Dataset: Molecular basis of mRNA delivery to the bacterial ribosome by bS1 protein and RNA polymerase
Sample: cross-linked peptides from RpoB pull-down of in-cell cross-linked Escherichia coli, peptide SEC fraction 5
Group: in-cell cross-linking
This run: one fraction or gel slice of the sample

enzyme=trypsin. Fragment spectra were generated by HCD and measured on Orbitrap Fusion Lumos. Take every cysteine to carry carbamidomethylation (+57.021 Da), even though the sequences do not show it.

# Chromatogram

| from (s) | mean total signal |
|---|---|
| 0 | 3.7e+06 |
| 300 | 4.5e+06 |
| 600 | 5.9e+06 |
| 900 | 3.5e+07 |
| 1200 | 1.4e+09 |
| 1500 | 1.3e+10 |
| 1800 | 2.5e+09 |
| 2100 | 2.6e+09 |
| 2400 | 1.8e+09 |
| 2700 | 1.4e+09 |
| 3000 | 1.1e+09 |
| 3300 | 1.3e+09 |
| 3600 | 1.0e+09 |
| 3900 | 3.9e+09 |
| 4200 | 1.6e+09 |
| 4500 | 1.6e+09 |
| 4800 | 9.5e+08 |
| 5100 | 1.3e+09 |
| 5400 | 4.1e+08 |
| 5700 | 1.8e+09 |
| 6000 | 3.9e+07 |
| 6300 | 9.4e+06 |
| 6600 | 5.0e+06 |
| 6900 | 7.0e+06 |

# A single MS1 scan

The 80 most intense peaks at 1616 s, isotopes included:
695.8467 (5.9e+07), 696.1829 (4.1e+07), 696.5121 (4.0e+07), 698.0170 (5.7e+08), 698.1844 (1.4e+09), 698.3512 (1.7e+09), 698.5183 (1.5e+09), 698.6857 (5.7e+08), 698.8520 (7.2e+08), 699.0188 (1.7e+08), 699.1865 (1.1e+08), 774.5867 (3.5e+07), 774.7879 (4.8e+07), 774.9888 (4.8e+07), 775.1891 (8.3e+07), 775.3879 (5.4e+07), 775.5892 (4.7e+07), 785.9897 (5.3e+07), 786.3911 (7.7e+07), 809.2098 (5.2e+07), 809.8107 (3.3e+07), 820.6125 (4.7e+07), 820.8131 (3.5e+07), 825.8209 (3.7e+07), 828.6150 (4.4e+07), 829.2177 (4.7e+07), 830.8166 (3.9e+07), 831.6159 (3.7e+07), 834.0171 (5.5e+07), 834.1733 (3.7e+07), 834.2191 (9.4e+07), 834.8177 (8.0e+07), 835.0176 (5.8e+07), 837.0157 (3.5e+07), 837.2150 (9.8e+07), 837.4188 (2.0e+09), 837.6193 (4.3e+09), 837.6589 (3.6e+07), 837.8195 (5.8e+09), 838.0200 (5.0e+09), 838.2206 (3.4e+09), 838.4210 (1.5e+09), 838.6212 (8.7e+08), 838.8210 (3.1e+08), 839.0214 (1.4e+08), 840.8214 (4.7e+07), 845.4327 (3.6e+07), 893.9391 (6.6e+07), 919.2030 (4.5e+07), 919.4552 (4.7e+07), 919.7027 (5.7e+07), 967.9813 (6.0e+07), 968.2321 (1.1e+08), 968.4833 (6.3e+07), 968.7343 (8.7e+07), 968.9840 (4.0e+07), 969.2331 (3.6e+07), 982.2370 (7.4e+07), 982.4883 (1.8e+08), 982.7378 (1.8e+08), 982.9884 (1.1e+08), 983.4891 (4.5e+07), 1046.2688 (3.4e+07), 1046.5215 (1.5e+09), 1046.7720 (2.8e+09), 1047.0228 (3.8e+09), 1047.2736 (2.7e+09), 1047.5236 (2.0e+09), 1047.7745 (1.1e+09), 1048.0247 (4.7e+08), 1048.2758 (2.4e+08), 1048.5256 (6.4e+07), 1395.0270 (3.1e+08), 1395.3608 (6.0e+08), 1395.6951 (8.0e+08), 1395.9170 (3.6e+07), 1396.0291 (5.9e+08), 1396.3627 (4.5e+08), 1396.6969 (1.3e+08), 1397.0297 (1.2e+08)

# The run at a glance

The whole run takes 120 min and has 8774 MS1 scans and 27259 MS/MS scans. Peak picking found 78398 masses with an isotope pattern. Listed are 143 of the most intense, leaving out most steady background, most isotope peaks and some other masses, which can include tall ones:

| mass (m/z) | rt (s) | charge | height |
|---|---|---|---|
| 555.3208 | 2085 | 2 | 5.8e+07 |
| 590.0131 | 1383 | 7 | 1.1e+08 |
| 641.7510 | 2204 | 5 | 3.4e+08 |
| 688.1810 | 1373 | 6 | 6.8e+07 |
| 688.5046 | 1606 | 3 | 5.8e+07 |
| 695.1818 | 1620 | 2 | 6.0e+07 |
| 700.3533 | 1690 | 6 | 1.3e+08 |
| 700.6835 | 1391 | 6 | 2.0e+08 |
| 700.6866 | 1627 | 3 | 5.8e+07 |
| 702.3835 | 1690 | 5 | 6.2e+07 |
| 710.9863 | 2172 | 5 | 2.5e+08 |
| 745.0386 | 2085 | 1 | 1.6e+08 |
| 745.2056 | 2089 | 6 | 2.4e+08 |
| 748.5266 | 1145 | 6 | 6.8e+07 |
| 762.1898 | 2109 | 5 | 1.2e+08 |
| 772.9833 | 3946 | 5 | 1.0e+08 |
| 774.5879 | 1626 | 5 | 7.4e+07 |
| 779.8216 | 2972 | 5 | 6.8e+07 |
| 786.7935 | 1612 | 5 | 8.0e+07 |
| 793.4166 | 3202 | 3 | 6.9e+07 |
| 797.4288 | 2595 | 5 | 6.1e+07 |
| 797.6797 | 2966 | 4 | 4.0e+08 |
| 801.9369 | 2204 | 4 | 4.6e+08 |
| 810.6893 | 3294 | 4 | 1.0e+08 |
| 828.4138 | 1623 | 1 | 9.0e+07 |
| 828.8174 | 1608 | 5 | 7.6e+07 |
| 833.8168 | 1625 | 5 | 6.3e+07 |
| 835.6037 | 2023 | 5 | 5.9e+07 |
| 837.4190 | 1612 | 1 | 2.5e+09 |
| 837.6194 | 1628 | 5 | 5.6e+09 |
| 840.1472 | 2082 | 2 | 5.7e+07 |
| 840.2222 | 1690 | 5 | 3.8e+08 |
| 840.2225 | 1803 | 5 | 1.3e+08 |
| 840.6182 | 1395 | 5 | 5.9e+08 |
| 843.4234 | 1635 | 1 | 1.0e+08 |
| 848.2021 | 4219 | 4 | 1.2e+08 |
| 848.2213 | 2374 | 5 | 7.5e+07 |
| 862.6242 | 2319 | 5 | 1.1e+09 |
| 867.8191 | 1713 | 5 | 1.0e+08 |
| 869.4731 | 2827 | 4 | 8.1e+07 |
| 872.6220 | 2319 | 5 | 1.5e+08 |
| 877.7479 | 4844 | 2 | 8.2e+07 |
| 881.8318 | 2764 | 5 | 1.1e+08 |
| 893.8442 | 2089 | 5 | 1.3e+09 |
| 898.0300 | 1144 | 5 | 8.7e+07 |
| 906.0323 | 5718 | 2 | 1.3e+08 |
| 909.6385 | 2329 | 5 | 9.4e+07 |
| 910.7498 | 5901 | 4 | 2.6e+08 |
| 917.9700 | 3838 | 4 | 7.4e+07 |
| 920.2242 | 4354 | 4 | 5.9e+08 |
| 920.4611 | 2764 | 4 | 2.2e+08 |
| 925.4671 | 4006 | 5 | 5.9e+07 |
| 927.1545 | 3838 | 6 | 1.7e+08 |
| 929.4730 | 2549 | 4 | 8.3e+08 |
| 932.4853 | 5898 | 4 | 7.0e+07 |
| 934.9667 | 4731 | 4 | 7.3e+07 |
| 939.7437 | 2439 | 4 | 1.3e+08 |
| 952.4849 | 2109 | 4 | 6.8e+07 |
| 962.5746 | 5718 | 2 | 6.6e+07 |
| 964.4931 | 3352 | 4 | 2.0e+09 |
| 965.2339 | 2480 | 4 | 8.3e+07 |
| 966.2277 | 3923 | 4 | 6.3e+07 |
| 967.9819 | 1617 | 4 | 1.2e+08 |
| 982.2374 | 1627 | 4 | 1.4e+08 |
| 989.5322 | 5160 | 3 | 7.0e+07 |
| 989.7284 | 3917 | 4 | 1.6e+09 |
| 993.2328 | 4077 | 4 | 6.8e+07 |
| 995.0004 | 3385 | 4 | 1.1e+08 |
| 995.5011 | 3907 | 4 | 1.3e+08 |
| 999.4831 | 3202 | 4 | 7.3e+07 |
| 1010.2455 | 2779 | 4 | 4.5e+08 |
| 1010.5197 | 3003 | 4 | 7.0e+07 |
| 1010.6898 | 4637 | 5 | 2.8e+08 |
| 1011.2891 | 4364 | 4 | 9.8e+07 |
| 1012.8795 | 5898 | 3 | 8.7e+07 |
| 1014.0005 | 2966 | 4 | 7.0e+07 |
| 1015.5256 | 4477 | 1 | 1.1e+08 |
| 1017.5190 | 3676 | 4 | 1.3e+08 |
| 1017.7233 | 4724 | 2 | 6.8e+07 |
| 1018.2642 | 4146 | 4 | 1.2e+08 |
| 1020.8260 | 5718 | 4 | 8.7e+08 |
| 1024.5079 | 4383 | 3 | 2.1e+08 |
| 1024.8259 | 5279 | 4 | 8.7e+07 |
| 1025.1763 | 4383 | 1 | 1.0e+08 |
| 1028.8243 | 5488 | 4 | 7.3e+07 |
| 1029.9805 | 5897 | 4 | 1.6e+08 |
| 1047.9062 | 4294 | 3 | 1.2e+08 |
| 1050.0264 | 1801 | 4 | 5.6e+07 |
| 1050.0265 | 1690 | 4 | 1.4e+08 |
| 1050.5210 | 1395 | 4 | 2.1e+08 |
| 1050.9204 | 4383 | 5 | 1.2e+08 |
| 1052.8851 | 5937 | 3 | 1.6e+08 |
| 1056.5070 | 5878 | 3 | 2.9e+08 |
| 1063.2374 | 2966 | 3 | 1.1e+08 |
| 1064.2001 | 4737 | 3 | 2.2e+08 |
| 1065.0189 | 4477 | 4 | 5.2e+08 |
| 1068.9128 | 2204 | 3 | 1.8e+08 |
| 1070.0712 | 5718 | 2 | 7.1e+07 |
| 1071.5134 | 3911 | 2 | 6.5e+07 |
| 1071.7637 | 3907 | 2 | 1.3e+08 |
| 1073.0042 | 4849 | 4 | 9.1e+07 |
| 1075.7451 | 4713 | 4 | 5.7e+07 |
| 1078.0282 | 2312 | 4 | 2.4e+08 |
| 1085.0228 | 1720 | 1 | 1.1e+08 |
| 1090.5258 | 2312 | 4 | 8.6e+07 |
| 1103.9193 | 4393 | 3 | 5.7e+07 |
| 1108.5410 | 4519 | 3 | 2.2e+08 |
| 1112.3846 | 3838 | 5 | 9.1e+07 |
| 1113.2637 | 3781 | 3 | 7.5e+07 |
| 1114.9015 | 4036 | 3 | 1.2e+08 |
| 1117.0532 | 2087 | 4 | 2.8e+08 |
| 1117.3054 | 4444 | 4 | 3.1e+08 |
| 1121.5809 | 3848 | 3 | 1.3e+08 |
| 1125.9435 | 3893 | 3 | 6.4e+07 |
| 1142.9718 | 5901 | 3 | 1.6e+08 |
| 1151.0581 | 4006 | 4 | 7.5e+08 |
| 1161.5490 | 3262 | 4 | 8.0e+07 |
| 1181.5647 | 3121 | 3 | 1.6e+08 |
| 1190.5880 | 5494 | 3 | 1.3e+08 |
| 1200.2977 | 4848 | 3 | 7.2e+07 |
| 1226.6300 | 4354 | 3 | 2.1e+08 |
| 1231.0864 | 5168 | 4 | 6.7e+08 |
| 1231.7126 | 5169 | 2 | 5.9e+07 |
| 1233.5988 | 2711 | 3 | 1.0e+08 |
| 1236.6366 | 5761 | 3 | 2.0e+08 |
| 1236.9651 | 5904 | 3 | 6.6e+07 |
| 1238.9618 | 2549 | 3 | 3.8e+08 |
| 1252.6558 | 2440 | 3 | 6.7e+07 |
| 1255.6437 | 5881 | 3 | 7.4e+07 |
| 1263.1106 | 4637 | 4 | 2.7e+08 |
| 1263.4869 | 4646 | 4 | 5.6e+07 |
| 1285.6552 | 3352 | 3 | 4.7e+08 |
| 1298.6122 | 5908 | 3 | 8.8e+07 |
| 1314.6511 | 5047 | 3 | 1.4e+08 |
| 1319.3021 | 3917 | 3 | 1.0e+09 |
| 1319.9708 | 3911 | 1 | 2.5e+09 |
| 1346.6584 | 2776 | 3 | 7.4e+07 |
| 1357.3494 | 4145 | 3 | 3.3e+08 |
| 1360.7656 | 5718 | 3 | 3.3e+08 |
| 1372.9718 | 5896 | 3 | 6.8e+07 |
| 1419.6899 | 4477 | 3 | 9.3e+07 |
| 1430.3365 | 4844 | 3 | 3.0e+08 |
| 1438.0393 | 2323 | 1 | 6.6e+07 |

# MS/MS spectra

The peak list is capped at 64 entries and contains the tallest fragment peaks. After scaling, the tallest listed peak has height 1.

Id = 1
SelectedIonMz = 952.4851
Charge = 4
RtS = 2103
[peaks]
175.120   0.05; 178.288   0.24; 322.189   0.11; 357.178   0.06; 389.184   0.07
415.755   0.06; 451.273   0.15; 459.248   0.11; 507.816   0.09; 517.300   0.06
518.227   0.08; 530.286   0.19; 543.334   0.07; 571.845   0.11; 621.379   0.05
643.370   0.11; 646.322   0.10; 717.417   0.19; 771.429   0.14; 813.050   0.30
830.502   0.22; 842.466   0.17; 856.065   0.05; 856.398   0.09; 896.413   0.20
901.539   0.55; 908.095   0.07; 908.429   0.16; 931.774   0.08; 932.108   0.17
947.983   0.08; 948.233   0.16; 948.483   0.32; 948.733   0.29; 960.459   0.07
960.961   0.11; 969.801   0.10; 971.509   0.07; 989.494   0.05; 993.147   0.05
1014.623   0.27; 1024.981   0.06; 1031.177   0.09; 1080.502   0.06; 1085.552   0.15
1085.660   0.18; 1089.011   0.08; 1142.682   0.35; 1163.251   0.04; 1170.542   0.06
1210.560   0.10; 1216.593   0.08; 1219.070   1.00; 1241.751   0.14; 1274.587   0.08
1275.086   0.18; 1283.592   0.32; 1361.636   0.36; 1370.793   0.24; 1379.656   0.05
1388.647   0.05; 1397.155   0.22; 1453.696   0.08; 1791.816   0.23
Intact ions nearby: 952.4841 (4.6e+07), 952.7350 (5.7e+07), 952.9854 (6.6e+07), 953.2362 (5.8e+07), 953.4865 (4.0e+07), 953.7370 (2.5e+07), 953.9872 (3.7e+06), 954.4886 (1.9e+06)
Annotated peaks: 175.120 (y1) | 322.189 (y2) | 357.178 (int AGVE) | 389.184 (int PYQ) | 415.755 (b8 2+) | 451.273 (b9 2+) | 459.248 (y3) | 507.816 (b10 2+) | 517.300 (b5) | 518.227 (int EPYQ) | 530.286 (y4) | 543.334 (b11 2+) | 571.845 (b12 2+) | 621.379 (b13 2+) | 643.370 (y5) | 646.322 (int PYQEK) | 717.417 (b7) | 771.429 (y6) | 813.050 (y20 3+) | 830.502 (b8) | 842.466 (y7) | 856.065 (y21 3+) | 856.398 (y21 3+ 13C) | 896.413 (y15 2+) | 901.539 (b9) | 908.095 (y23 3+) | 908.429 (y23 3+ 13C) | 931.774 (y24 3+) | 932.108 (y24 3+ 13C) | 947.983 (parent-H2O 4+) | 948.233 (parent-NH3 4+) | 948.483 (parent-NH3 4+ 13C) | 948.733 (parent-NH3 4+ 13C2) | 960.459 (y16 2+) | 960.961 (y16 2+ 13C) | 971.509 (y8) | 993.147 (y26 3+) | 1014.623 (b10) | 1024.981 (y17 2+) | 1080.502 (y18-NH3 2+) | 1085.552 (y9) | 1085.660 (b11) | 1089.011 (y18 2+) | 1142.682 (b12) | 1170.542 (y19 2+) | 1210.560 (y20-NH3 2+) | 1216.593 (y10) | 1219.070 (y20 2+) | 1241.751 (b13) | 1274.587 (y21-H2O 2+) | 1275.086 (y21-NH3 2+) | 1283.592 (y21 2+) | 1361.636 (y23 2+) | 1370.793 (b14) | 1379.656 (y11) | 1388.647 (y24-NH3 2+) | 1397.155 (y24 2+) | 1453.696 (y25 2+) | 1791.816 (y15)
Sequences that fit:
1. KTSSLSILAIAGVEPYQEKPGEEYMNEAQLAHFR: secure, 99%
From: RNA polymerase-binding transcription factor DksA (dksA, P0ABS3)

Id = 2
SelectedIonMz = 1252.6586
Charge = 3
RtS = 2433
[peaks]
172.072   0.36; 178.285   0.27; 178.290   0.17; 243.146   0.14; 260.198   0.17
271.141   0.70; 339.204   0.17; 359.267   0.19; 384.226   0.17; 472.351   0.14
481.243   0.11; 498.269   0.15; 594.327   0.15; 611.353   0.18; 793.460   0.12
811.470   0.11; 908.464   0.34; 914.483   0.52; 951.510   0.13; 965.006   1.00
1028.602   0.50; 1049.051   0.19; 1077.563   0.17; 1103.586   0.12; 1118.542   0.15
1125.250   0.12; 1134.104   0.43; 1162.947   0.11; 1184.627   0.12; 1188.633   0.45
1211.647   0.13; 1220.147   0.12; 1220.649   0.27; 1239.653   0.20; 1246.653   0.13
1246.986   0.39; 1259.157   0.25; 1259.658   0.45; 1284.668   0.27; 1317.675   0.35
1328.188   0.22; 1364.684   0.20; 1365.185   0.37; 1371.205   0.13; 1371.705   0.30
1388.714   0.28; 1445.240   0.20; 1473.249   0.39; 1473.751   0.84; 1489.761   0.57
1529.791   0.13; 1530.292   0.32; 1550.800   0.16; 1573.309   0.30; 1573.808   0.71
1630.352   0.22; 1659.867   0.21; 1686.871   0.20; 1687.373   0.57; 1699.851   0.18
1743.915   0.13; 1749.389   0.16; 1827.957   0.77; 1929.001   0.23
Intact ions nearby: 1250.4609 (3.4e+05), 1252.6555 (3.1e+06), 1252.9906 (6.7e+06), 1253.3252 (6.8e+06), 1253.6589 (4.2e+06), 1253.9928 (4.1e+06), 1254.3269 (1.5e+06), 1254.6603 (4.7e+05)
Annotated peaks: 172.072 (b2) | 243.146 (a3) | 260.198 (y2) | 271.141 (b3) | 339.204 (int QLP) | 359.267 (y3) | 384.226 (b4) | 472.351 (y4) | 481.243 (b5-NH3) | 498.269 (b5) | 594.327 (b6-NH3) | 611.353 (b6) | 793.460 (b8-H2O) | 811.470 (b8) | 908.464 (b17 2+) | 914.483 (y17 2+) | 965.006 (b18 2+) | 1028.602 (y9) | 1049.051 (b20 2+) | 1077.563 (b21 2+) | 1103.586 (y20 2+) | 1134.104 (b22 2+) | 1184.627 (b23 2+) | 1188.633 (y10) | 1220.147 (b24 2+) | 1220.649 (b24 2+ 13C) | 1239.653 (b12) | 1246.653 (parent-H2O 3+) | 1246.986 (parent-NH3 3+) | 1259.157 (y23 2+) | 1259.658 (y23 2+ 13C) | 1284.668 (b25 2+) | 1317.675 (y11) | 1364.684 (b26 2+) | 1365.185 (b26 2+ 13C) | 1371.205 (y25 2+) | 1371.705 (y25 2+ 13C) | 1388.714 (y12) | 1473.249 (y27 2+) | 1473.751 (y27 2+ 13C) | 1489.761 (y13) | 1529.791 (y28 2+) | 1530.292 (y28 2+ 13C) | 1550.800 (b15) | 1573.309 (y29 2+) | 1573.808 (y29 2+ 13C) | 1659.867 (y15) | 1686.871 (y31 2+) | 1687.373 (y31 2+ 13C) | 1827.957 (y17) | 1929.001 (b18)
Sequences that fit:
1. GNVINLSLGFSHPVDHQLPAGITAECPTQTEIVLK: secure, 99%
From: Large ribosomal subunit protein uL6 (rplF, P0AG57)

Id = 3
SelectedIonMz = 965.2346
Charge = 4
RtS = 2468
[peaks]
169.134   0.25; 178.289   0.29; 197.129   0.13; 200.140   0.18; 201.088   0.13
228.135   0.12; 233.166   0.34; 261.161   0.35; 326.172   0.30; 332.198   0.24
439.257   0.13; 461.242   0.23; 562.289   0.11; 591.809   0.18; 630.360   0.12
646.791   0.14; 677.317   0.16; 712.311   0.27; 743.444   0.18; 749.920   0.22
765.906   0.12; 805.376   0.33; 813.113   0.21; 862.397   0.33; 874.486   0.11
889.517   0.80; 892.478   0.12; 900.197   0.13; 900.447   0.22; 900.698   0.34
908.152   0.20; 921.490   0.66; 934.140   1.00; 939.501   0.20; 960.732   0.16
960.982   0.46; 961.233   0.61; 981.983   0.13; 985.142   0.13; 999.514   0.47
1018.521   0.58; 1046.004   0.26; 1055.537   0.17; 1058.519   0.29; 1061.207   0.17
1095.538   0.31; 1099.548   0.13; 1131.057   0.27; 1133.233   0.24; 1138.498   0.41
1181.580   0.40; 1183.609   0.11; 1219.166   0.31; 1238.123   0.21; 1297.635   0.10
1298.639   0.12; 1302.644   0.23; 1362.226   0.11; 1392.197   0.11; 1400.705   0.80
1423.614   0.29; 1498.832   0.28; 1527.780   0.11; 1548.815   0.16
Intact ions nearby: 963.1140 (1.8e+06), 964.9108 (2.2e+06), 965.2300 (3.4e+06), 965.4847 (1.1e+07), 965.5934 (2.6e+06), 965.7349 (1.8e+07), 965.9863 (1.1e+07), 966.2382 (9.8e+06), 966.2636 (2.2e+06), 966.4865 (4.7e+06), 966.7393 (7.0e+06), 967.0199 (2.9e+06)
Annotated peaks: 169.134 (int PV-CO) | 197.129 (int PV) | 200.140 (int NL-CO) | 201.088 (int AE) | 228.135 (int NL) | 233.166 (a2) | 261.161 (b2) | 326.172 (int PVE) | 332.198 (b3) | 439.257 (int PVEI) | 461.242 (b4) | 562.289 (b5) | 591.809 (y11 2+) | 630.360 (y6) | 677.317 (b6) | 743.444 (y7) | 805.376 (b7) | 862.397 (b8) | 874.486 (y8) | 900.197 (y34 4+) | 900.447 (y34 4+ 13C) | 900.698 (y34 4+ 13C2) | 934.140 (y26 3+) | 960.732 (parent-H2O 4+) | 960.982 (parent-NH3 4+) | 961.233 (parent-NH3 4+ 13C) | 999.514 (y28 3+) | 1018.521 (y29 3+) | 1046.004 (y19 2+) | 1058.519 (b10) | 1061.207 (y30 3+) | 1095.538 (y20 2+) | 1099.548 (y31 3+) | 1131.057 (y21 2+) | 1133.233 (y32 3+) | 1181.580 (y22 2+) | 1238.123 (y23 2+) | 1297.635 (y12) | 1298.639 (y12 13C) | 1302.644 (y24 2+) | 1392.197 (y26-NH3 2+) | 1400.705 (y26 2+)
Sequences that fit:
1. FLAETDQGPVPVEITAVEDDHVVVDGNHMLAGQNLK: secure, 99%
From: FKBP-type peptidyl-prolyl cis-trans isomerase SlyD (slyD, P0A9L1)

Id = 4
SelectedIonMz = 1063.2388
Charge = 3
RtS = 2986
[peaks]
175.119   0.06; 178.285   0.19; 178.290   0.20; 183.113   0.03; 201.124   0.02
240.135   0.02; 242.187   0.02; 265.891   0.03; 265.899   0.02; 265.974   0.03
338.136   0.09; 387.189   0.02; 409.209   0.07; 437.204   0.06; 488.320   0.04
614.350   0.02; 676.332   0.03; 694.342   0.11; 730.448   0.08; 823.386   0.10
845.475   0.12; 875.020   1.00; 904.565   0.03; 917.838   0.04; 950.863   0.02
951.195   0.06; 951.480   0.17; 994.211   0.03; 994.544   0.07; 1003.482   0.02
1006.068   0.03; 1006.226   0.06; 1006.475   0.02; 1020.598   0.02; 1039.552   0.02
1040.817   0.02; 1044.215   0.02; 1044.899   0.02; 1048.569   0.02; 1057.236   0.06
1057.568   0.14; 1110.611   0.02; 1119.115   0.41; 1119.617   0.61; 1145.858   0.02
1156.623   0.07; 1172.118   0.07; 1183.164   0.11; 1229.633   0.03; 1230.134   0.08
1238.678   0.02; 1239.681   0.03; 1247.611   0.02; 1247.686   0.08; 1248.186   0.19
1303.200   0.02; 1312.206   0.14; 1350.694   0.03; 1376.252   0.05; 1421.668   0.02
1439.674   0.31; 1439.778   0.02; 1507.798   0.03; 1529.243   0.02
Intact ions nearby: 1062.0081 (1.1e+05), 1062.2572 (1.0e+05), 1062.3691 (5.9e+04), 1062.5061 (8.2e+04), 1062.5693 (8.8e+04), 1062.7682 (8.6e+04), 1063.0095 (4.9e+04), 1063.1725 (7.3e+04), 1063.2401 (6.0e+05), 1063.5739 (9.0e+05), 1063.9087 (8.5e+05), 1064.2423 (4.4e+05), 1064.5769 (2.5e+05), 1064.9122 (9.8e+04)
Annotated peaks: 175.119 (y1) | 183.113 (int TV-H2O) | 201.124 (int TV) | 338.136 (b3) | 387.189 (int KEE) | 409.209 (a4) | 437.204 (b4) | 488.320 (y4) | 676.332 (b6-H2O) | 694.342 (b6) | 730.448 (y6) | 823.386 (b7) | 845.475 (y7) | 875.020 (y15 2+) | 950.863 (y24 3+) | 951.195 (y24 3+ 13C) | 951.480 (b8) | 1006.068 (y17 2+) | 1057.236 (parent-H2O 3+) | 1057.568 (parent-NH3 3+) | 1110.611 (y19-NH3 2+) | 1119.115 (y19 2+) | 1119.617 (y19 2+ 13C) | 1156.623 (y10) | 1172.118 (b20 2+) | 1183.164 (y20 2+) | 1229.633 (b21 2+) | 1230.134 (b21 2+ 13C) | 1238.678 (y21-H2O 2+) | 1247.686 (y21 2+) | 1248.186 (y21 2+ 13C) | 1303.200 (y22-H2O 2+) | 1312.206 (y22 2+) | 1350.694 (b23 2+) | 1376.252 (y23 2+) | 1421.668 (b12-H2O) | 1439.674 (b12)
Sequences that fit:
1. [Gln->pyro-Glu]-QPEVKEEKPEFDPILLRPVDDLELTVR: secure, 99%
From: DNA-directed RNA polymerase subunit alpha (rpoA, P0A7Z6)

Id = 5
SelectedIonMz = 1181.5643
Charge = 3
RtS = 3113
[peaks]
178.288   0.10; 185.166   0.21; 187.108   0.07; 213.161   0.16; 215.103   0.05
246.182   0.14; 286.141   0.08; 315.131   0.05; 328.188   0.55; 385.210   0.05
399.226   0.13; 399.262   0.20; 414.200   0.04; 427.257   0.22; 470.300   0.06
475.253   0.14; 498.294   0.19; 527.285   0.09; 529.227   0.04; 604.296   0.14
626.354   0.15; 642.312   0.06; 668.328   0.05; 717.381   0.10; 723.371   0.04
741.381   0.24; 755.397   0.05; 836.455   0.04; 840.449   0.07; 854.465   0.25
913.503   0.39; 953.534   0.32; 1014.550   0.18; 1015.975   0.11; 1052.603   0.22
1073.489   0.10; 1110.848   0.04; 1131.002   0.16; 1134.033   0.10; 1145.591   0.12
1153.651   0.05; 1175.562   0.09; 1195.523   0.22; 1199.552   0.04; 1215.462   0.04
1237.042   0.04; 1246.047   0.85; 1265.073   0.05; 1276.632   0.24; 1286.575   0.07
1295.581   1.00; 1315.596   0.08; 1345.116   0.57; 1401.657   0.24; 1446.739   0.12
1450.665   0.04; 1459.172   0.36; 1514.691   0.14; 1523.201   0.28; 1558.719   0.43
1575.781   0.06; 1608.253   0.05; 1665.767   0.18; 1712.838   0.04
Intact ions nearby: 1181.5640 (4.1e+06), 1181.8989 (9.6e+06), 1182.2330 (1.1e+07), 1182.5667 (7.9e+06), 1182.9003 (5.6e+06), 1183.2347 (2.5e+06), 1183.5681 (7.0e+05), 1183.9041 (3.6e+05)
Annotated peaks: 185.166 (a2) | 187.108 (int VD-CO) | 213.161 (b2) | 215.103 (int VD) | 246.182 (y2) | 286.141 (int DVA) | 315.131 (int AQD) | 328.188 (b3) | 385.210 (int VDVA) | 399.226 (int VIEG) | 399.262 (a4) | 414.200 (int DVAQ) | 427.257 (b4) | 470.300 (a5) | 475.253 (y5) | 498.294 (b5) | 604.296 (y6) | 626.354 (b6) | 717.381 (y7) | 723.371 (b7-H2O) | 741.381 (b7) | 836.455 (b8-H2O) | 854.465 (b8) | 913.503 (y9) | 953.534 (b9) | 1014.550 (y10) | 1015.975 (y19 2+) | 1052.603 (b10) | 1073.489 (y20 2+) | 1110.848 (y31 3+) | 1131.002 (y21 2+) | 1134.033 (b21 2+) | 1145.591 (y11) | 1153.651 (b11) | 1175.562 (parent-H2O 3+) | 1195.523 (y22 2+) | 1199.552 (b22 2+) | 1237.042 (y23-H2O 2+) | 1246.047 (y23 2+) | 1265.073 (b23 2+) | 1276.632 (y12) | 1286.575 (y24-H2O 2+) | 1295.581 (y24 2+) | 1315.596 (b24 2+) | 1345.116 (y25 2+) | 1401.657 (y26 2+) | 1446.739 (y14) | 1450.665 (y27-NH3 2+) | 1459.172 (y27 2+) | 1514.691 (y28-NH3 2+) | 1523.201 (y28 2+) | 1558.719 (y29 2+) | 1575.781 (y15) | 1608.253 (y30 2+) | 1665.767 (y31 2+) | 1712.838 (y16)
Sequences that fit:
1. LVDVAQDLVVTEDDCGTHEGIMMTPVIEGGDVK: secure, 99%
From: DNA-directed RNA polymerase subunit beta' (rpoC, P0A8T8)

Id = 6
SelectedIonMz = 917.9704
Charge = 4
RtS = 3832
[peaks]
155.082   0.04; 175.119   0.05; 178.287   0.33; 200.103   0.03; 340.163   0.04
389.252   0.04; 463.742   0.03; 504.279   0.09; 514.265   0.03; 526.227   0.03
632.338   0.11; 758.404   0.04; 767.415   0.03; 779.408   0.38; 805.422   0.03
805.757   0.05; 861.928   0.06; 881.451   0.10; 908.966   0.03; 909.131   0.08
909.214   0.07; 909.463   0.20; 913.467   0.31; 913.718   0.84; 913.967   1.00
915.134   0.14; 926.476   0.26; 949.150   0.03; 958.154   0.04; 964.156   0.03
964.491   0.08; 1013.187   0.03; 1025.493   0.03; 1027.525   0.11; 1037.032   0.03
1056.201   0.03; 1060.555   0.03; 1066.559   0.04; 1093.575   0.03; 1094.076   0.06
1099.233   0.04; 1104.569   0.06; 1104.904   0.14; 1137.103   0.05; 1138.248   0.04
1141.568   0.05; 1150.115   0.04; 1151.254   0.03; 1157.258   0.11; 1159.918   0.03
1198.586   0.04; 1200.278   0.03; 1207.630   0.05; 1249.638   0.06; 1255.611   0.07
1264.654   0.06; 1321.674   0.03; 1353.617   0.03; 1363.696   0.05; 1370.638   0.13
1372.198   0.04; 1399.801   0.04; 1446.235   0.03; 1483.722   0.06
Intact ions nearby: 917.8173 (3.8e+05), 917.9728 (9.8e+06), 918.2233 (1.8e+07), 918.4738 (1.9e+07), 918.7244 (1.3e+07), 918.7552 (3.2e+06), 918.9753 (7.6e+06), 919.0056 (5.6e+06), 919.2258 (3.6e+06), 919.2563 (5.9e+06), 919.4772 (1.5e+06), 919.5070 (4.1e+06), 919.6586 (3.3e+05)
Annotated peaks: 175.119 (y1) | 200.103 (b3) | 340.163 (b5-H2O) | 389.252 (y3) | 463.742 (y7 2+) | 504.279 (y4) | 514.265 (y8 2+) | 526.227 (b7-H2O) | 632.338 (y5) | 779.408 (y6) | 805.422 (b24 3+) | 805.757 (b24 3+ 13C) | 881.451 (b27 3+) | 913.467 (parent-H2O 4+) | 913.718 (parent-NH3 4+) | 913.967 (b19-H2O 2+) | 915.134 (b28 3+) | 926.476 (y7) | 964.156 (b29 3+) | 964.491 (b29 3+ 13C) | 1013.187 (b30 3+) | 1025.493 (b12-H2O) | 1027.525 (y8) | 1037.032 (b21 2+) | 1093.575 (b22 2+) | 1094.076 (b22 2+ 13C) | 1104.569 (y30 3+) | 1104.904 (y30 3+ 13C) | 1138.248 (y31 3+) | 1141.568 (y9) | 1150.115 (b23 2+) | 1157.258 (y32 3+) | 1198.586 (y10) | 1207.630 (b24 2+) | 1249.638 (y22 2+) | 1255.611 (y11) | 1264.654 (b26 2+) | 1321.674 (b27 2+) | 1353.617 (y12-NH3) | 1363.696 (b28-NH3 2+) | 1370.638 (y12) | 1372.198 (b28 2+) | 1483.722 (y13)
Sequences that fit:
1. AGAGTDAAIDSLKPYLDKGDIIIDGGNTFFQDTIR: secure, 99%
From: 6-phosphogluconate dehydrogenase, decarboxylating (gnd, P00350)

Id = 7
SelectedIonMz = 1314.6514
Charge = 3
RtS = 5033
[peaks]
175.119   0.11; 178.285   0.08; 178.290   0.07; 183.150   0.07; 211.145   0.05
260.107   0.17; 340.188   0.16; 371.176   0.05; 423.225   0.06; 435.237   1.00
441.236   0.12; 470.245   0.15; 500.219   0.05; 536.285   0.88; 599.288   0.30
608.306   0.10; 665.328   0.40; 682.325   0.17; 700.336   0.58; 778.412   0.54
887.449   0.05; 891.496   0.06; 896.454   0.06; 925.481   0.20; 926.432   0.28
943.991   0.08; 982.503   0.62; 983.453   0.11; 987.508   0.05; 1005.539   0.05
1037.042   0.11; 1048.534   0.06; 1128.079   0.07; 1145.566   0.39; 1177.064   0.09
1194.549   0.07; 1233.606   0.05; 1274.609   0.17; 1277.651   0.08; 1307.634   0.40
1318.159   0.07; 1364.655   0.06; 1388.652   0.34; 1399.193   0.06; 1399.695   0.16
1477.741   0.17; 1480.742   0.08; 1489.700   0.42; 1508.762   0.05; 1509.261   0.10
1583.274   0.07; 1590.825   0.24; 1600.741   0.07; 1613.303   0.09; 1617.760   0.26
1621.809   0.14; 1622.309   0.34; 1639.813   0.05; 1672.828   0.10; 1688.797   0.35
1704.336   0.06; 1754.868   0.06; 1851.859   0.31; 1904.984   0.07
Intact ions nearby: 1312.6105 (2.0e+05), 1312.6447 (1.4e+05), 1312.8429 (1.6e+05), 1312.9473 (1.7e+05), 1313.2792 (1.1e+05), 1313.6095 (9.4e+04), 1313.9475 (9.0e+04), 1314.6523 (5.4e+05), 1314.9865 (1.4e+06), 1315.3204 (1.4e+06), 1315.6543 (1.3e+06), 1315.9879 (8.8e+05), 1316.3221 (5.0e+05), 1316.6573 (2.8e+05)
Annotated peaks: 175.119 (y1) | 183.150 (int PI-CO) | 211.145 (int PI) | 260.107 (b2) | 340.188 (int PIE) | 371.176 (int CPI) | 435.237 (y3) | 441.236 (int PIET) | 470.245 (b4) | 500.219 (int CPIE) | 536.285 (y4) | 599.288 (b5) | 608.306 (int PEGPNI) | 665.328 (y5) | 682.325 (b6-H2O) | 700.336 (b6) | 778.412 (y6) | 925.481 (y7) | 926.432 (b8) | 982.503 (y8) | 983.453 (b9) | 1145.566 (y9) | 1194.549 (b11) | 1274.609 (y10) | 1307.634 (b12) | 1318.159 (y23 2+) | 1364.655 (b13) | 1388.652 (y11) | 1477.741 (b14) | 1489.700 (y12) | 1508.762 (y27 2+) | 1509.261 (y27 2+ 13C) | 1590.825 (b15) | 1600.741 (y13-NH3) | 1613.303 (y29-NH3 2+) | 1617.760 (y13) | 1621.809 (y29 2+) | 1622.309 (y29 2+ 13C) | 1688.797 (y14) | 1851.859 (y15) | 1904.984 (b18)
Sequences that fit:
1. VCPIETPEGPNIGLINSLSVYAQTNEYGFLETPYR: secure, 99%
From: DNA-directed RNA polymerase subunit beta (rpoB, P0A8V4)

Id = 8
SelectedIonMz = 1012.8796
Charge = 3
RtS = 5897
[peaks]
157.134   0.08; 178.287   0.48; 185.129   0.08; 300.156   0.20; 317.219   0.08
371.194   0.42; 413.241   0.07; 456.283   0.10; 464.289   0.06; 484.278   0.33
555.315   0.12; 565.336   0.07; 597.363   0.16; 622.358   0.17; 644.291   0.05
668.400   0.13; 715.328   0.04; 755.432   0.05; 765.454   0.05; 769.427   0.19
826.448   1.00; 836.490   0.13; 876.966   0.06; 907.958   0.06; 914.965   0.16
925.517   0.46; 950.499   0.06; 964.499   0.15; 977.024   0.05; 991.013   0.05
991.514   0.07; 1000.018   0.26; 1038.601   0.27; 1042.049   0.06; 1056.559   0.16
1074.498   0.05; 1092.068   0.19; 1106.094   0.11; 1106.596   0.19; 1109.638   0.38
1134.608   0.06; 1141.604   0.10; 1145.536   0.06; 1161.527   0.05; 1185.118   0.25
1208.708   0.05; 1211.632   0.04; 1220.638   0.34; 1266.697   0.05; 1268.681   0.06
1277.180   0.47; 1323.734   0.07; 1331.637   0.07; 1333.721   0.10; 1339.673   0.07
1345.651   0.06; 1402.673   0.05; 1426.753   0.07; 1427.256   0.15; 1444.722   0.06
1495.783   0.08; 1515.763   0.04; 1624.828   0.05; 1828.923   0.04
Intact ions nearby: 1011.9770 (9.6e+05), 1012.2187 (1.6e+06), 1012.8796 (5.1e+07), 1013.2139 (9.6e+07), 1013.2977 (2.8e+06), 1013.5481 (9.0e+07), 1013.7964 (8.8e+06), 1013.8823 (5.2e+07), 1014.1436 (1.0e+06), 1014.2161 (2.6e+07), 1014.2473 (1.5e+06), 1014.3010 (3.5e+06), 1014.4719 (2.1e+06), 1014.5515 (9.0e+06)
Annotated peaks: 157.134 (a2) | 185.129 (b2) | 300.156 (b3) | 317.219 (y3) | 371.194 (b4) | 413.241 (int LDAI) | 456.283 (a5) | 464.289 (y4) | 484.278 (b5) | 565.336 (y5) | 597.363 (b6) | 622.358 (y6) | 668.400 (b7) | 755.432 (b8) | 769.427 (y7) | 826.448 (y8) | 836.490 (b9-H2O) | 876.966 (y17 2+) | 914.965 (b18 2+) | 925.517 (y9) | 964.499 (b19 2+) | 977.024 (y19 2+) | 991.013 (b20-H2O 2+) | 991.514 (b20-NH3 2+) | 1000.018 (b20 2+) | 1038.601 (y10) | 1056.559 (b21 2+) | 1092.068 (y21 2+) | 1106.094 (b22 2+) | 1106.596 (b22 2+ 13C) | 1109.638 (y11) | 1134.608 (b23 2+) | 1141.604 (y22 2+) | 1185.118 (y23 2+) | 1208.708 (y12) | 1211.632 (y24-H2O 2+) | 1220.638 (y24 2+) | 1266.697 (b13-H2O) | 1277.180 (y25 2+) | 1323.734 (y13) | 1333.721 (y26 2+) | 1426.753 (y28 2+) | 1427.256 (y28 2+ 13C) | 1495.783 (y15) | 1624.828 (y16) | 1828.923 (b18)
Sequences that fit:
1. ALDAIIASVTESLKEGDDVALVGFGTFAVK: secure, 99%
From: DNA-binding protein HU-beta (hupB, P0ACF6)

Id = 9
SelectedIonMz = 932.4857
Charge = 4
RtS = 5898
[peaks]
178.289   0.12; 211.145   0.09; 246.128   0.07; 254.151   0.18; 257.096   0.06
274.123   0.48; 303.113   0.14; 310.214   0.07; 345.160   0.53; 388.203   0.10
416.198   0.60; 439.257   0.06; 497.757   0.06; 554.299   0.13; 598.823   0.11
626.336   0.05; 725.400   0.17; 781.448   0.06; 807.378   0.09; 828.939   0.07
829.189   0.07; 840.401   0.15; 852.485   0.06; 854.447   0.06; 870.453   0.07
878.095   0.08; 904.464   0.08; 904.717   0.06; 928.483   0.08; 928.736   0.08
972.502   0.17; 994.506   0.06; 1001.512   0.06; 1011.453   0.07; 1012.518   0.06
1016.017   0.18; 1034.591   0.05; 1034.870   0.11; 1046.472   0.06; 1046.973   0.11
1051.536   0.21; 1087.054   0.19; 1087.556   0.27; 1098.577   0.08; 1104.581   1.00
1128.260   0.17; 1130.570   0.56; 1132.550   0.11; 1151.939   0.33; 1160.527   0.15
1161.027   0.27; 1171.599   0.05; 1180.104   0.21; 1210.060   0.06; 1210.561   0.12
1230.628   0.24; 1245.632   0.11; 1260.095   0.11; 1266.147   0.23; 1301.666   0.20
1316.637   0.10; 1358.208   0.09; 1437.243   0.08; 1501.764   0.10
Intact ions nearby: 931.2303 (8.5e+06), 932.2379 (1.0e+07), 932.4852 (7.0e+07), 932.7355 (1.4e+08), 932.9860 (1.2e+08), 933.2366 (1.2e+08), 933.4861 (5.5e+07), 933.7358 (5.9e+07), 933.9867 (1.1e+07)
Annotated peaks: 211.145 (int PL) | 246.128 (a2) | 274.123 (b2) | 303.113 (int CAA) | 310.214 (int PLV) | 345.160 (b3) | 388.203 (a4) | 416.198 (b4) | 439.257 (int PLVE) | 626.336 (b6) | 725.400 (b7) | 854.447 (b8) | 870.453 (y8) | 972.502 (y18 2+) | 994.506 (b10-H2O) | 1001.512 (y30 3+) | 1012.518 (b10) | 1016.017 (y19 2+) | 1051.536 (y20 2+) | 1087.054 (y21 2+) | 1087.556 (y21 2+ 13C) | 1104.581 (y33 3+) | 1128.260 (y34 3+) | 1130.570 (y22 2+) | 1132.550 (y10) | 1151.939 (y35 3+) | 1171.599 (y23-NH3 2+) | 1180.104 (y23 2+) | 1230.628 (y24 2+) | 1245.632 (y11) | 1266.147 (y25 2+) | 1301.666 (y26 2+) | 1358.208 (y27 2+) | 1437.243 (y29 2+) | 1501.764 (y30 2+)
Sequences that fit:
1. LCAAPLVEGTLAATVSAASGADIDKVIFDAMHALEAK: secure, 99%
From: PEP-dependent dihydroxyacetone kinase, phosphoryl donor subunit DhaM (dhaM, P37349)

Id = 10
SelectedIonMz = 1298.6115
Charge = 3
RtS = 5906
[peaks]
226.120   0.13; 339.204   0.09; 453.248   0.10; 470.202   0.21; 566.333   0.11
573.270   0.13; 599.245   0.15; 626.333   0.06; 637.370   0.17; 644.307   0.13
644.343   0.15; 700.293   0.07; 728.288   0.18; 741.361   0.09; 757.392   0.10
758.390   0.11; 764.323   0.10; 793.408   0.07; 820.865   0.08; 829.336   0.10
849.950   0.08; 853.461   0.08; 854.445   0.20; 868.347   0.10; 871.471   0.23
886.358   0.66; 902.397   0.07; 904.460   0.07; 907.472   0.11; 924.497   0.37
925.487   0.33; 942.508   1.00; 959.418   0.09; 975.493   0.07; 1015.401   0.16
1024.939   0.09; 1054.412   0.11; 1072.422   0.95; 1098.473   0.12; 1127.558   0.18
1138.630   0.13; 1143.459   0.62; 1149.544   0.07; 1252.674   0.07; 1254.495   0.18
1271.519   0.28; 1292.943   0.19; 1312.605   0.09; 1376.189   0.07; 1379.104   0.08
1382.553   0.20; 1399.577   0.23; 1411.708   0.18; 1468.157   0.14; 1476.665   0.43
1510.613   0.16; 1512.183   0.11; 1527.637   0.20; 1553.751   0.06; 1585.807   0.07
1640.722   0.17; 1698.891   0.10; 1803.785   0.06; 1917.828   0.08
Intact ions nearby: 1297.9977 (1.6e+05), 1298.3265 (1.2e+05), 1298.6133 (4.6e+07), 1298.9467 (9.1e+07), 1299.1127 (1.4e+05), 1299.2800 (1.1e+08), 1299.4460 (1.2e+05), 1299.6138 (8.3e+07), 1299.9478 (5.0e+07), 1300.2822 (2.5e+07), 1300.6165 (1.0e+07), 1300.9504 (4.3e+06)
Annotated peaks: 226.120 (int PQ) | 339.204 (int PQL) | 453.248 (int PQLN) | 470.202 (y4) | 566.333 (int PQLNL) | 573.270 (int PVNFD) | 599.245 (y5) | 626.333 (b6-H2O) | 637.370 (int PQLNLA) | 644.307 (int PVNFDA) | 644.343 (b6) | 700.293 (y13 2+) | 728.288 (y6) | 741.361 (b7-NH3) | 758.390 (b7) | 764.323 (y14 2+) | 820.865 (y15 2+) | 829.336 (y7) | 853.461 (b8-H2O) | 854.445 (b8-NH3) | 868.347 (y8-H2O) | 871.471 (b8) | 886.358 (y8) | 902.397 (y16 2+) | 924.497 (b9-H2O) | 925.487 (b9-NH3) | 942.508 (b9) | 959.418 (y17 2+) | 1015.401 (y9) | 1024.939 (y18 2+) | 1054.412 (y10-H2O) | 1072.422 (y10) | 1098.473 (y19 2+) | 1138.630 (b11) | 1143.459 (y11) | 1252.674 (b12) | 1254.495 (y12-NH3) | 1271.519 (y12) | 1292.943 (parent-NH3 3+) | 1382.553 (y13-NH3) | 1399.577 (y13) | 1468.157 (y26-NH3 2+) | 1476.665 (y26 2+) | 1510.613 (y14-NH3) | 1512.183 (y27 2+) | 1527.637 (y14) | 1585.807 (b15) | 1640.722 (y15) | 1698.891 (b16) | 1803.785 (y16) | 1917.828 (y17)
Sequences that fit:
1. GTFPQLNLAPVNFDALFMNYLQQQAGEGTEEHQDA: secure, 99%
From: Protein-export protein SecB (secB, P0AG88)

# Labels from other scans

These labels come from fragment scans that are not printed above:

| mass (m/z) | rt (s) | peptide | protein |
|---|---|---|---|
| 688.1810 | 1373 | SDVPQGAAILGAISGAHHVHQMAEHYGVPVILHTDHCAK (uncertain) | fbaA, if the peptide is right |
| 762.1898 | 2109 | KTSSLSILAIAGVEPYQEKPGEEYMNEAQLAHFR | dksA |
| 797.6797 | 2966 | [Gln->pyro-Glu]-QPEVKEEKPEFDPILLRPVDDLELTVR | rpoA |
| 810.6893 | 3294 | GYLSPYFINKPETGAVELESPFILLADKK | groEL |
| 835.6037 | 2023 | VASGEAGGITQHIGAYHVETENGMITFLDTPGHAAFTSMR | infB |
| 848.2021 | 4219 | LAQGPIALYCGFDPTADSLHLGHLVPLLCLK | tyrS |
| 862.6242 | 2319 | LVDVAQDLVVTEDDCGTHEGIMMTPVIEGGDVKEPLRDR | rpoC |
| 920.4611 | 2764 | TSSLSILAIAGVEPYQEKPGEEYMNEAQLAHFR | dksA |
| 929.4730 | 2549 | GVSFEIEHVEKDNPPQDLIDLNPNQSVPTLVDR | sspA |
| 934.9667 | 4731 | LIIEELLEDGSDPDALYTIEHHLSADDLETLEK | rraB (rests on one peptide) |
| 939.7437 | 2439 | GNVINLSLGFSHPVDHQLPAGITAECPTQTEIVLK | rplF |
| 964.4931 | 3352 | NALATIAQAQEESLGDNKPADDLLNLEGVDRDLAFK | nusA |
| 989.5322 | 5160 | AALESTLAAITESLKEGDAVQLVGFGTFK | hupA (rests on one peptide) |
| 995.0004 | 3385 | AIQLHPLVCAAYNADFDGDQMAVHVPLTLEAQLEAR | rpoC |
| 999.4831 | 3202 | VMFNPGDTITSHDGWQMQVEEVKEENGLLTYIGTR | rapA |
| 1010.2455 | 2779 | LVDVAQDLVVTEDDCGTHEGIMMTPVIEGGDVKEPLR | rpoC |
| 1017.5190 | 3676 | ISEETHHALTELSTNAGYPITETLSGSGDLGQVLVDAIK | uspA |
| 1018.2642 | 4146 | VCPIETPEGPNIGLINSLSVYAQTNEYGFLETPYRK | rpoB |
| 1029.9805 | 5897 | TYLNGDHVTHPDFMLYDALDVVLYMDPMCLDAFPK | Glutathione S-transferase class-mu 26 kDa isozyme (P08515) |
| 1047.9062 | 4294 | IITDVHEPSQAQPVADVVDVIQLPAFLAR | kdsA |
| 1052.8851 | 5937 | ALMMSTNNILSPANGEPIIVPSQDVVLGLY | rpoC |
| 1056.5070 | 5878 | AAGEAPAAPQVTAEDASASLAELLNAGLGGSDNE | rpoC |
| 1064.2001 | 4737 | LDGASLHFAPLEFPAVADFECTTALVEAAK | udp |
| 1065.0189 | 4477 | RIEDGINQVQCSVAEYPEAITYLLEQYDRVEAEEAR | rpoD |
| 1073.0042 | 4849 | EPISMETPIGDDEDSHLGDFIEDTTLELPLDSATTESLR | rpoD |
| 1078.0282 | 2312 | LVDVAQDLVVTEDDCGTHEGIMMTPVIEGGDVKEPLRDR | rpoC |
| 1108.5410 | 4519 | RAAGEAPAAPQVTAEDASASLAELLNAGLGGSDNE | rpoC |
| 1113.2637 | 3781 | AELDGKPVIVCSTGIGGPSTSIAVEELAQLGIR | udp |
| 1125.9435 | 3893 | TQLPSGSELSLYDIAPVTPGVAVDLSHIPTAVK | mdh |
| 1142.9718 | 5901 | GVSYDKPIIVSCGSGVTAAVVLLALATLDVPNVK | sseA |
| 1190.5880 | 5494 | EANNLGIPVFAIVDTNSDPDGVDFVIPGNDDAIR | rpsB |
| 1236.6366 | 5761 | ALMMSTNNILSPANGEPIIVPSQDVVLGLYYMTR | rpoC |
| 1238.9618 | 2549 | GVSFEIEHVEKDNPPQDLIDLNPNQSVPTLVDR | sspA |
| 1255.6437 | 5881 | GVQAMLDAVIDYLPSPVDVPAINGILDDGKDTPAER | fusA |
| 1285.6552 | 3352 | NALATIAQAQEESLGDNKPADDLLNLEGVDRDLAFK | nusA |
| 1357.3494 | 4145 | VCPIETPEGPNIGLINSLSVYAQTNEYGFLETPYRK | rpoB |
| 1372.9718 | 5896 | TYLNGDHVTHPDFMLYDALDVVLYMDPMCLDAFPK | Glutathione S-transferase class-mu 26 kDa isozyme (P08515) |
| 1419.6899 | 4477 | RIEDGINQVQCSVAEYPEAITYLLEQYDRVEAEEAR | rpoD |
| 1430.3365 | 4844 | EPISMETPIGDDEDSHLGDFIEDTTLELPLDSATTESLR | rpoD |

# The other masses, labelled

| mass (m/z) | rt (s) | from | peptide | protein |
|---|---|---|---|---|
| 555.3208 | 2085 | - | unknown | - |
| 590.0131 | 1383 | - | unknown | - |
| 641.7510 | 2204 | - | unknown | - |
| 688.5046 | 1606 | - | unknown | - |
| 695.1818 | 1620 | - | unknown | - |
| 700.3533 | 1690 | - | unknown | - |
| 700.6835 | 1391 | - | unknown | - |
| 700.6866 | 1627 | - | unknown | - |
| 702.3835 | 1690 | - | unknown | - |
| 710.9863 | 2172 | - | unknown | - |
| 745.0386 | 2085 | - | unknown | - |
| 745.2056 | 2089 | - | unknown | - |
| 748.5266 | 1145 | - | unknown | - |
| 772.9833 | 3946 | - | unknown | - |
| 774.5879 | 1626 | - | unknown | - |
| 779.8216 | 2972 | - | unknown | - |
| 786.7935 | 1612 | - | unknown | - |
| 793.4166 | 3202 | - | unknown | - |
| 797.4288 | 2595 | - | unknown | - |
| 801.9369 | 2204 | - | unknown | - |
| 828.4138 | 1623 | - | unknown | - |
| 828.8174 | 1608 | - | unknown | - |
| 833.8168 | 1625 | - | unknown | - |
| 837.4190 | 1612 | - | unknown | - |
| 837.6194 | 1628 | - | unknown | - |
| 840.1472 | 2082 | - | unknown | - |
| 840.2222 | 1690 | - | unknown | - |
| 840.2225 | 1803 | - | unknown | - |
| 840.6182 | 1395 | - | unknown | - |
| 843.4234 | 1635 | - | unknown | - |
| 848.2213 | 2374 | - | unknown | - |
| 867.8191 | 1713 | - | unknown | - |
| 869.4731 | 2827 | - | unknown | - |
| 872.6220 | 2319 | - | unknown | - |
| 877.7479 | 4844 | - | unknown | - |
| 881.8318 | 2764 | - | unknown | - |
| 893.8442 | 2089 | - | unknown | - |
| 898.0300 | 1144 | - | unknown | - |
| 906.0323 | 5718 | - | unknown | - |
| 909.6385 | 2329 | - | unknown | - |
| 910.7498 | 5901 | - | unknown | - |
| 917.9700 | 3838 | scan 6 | AGAGTDAAIDSLKPYLDKGDIIIDGGNTFFQDTIR | gnd |
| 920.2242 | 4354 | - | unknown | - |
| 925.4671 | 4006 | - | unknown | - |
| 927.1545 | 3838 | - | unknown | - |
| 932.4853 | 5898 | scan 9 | LCAAPLVEGTLAATVSAASGADIDKVIFDAMHALEAK | dhaM |
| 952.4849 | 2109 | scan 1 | KTSSLSILAIAGVEPYQEKPGEEYMNEAQLAHFR | dksA |
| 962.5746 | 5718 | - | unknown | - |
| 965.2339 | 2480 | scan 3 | FLAETDQGPVPVEITAVEDDHVVVDGNHMLAGQNLK | slyD |
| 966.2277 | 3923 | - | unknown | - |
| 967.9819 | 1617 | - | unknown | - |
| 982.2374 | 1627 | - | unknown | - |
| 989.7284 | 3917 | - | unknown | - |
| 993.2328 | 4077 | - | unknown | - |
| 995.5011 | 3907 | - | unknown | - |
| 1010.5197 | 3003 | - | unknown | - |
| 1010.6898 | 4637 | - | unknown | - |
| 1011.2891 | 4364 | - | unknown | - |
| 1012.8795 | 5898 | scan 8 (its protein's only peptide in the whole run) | ALDAIIASVTESLKEGDDVALVGFGTFAVK | hupB (rests on one peptide) |
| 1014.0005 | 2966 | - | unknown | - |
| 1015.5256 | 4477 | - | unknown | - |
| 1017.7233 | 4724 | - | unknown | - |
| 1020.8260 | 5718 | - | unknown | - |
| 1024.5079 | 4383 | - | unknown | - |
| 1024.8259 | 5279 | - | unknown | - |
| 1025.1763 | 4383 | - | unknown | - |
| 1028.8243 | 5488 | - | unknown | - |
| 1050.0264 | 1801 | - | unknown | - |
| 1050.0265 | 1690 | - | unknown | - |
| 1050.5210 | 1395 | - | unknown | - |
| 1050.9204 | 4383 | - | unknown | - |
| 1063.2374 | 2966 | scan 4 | [Gln->pyro-Glu]-QPEVKEEKPEFDPILLRPVDDLELTVR | rpoA |
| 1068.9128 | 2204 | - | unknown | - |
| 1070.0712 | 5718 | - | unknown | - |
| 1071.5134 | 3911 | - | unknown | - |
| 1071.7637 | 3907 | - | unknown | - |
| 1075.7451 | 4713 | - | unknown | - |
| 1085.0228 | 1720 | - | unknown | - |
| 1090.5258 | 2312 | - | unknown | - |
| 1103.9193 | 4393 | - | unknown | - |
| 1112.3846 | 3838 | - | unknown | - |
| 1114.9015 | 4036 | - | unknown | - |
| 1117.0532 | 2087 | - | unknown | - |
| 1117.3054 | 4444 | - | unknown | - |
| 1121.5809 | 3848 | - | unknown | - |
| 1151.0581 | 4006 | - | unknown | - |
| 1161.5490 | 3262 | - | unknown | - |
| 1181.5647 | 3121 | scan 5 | LVDVAQDLVVTEDDCGTHEGIMMTPVIEGGDVK | rpoC |
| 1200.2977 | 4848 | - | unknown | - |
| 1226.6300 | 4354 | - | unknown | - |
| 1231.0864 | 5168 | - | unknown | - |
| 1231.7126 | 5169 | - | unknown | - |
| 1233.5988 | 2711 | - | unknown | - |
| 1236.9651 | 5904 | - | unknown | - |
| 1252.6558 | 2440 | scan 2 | GNVINLSLGFSHPVDHQLPAGITAECPTQTEIVLK | rplF |
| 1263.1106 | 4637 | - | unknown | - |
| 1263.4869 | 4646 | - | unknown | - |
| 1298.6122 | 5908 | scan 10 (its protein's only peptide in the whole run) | GTFPQLNLAPVNFDALFMNYLQQQAGEGTEEHQDA | secB (rests on one peptide) |
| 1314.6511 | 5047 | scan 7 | VCPIETPEGPNIGLINSLSVYAQTNEYGFLETPYR | rpoB |
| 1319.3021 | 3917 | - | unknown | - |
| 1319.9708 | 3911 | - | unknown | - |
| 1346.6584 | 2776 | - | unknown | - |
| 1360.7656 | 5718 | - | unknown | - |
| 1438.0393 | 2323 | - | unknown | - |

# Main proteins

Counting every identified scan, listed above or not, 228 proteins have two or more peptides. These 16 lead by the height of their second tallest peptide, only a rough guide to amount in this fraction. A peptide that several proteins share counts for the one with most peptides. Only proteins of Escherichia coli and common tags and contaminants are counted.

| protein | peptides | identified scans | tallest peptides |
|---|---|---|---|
| DNA-directed RNA polymerase subunit beta' (rpoC, P0A8T8) | 38 | 679 | 1.1e+09 4.5e+08 4.4e+08 |
| DNA-directed RNA polymerase subunit alpha (rpoA, P0A7Z6) | 11 | 172 | 1.5e+09 4.0e+08 5.3e+07 |
| DNA-directed RNA polymerase subunit beta (rpoB, P0A8V4) | 18 | 263 | 3.3e+08 3.0e+08 6.2e+07 |
| RNA polymerase-binding transcription factor DksA (dksA, P0ABS3) | 6 | 42 | 2.2e+08 1.2e+08 1.3e+07 |
| RNA polymerase sigma factor RpoD (rpoD, P00579) | 9 | 65 | 3.0e+08 9.3e+07 5.4e+07 |
| Uridine phosphorylase (udp, P12758) | 4 | 43 | 2.2e+08 7.5e+07 1.5e+06 |
| Transcription termination/antitermination protein NusA (nusA, P0AFF8) | 13 | 47 | 2.0e+09 5.2e+07 3.4e+07 |
| RNA polymerase-associated protein RapA (rapA, P60241) | 13 | 115 | 7.3e+07 4.5e+07 3.5e+07 |
| Translation initiation factor IF-2 (infB, P0A706) | 10 | 32 | 5.9e+07 3.8e+07 3.8e+07 |
| Universal stress protein A (uspA, P0AED2) | 3 | 11 | 1.3e+08 3.1e+07 9.8e+06 |
| Elongation factor G (fusA, P0A6N0) | 5 | 33 | 7.4e+07 2.7e+07 4.1e+06 |
| Glutathione S-transferase class-mu 26 kDa isozyme (P08515, Schistosoma japonicum) | 5 | 87 | 1.6e+08 2.2e+07 1.0e+06 |
| Tryptophanase (tnaA, Q8XB34) | 8 | 31 | 2.7e+07 2.2e+07 7.5e+06 |
| Inosine-5'-monophosphate dehydrogenase (guaB, P0ADG8) | 2 | 4 | 4.2e+07 1.8e+07 |
| Phenylalanine--tRNA ligase beta subunit (pheT, P07395) | 6 | 20 | 3.2e+07 1.6e+07 1.4e+07 |
| Bifunctional aldehyde-alcohol dehydrogenase AdhE (adhE, P0A9Q8) | 4 | 21 | 4.2e+07 1.5e+07 6.1e+06 |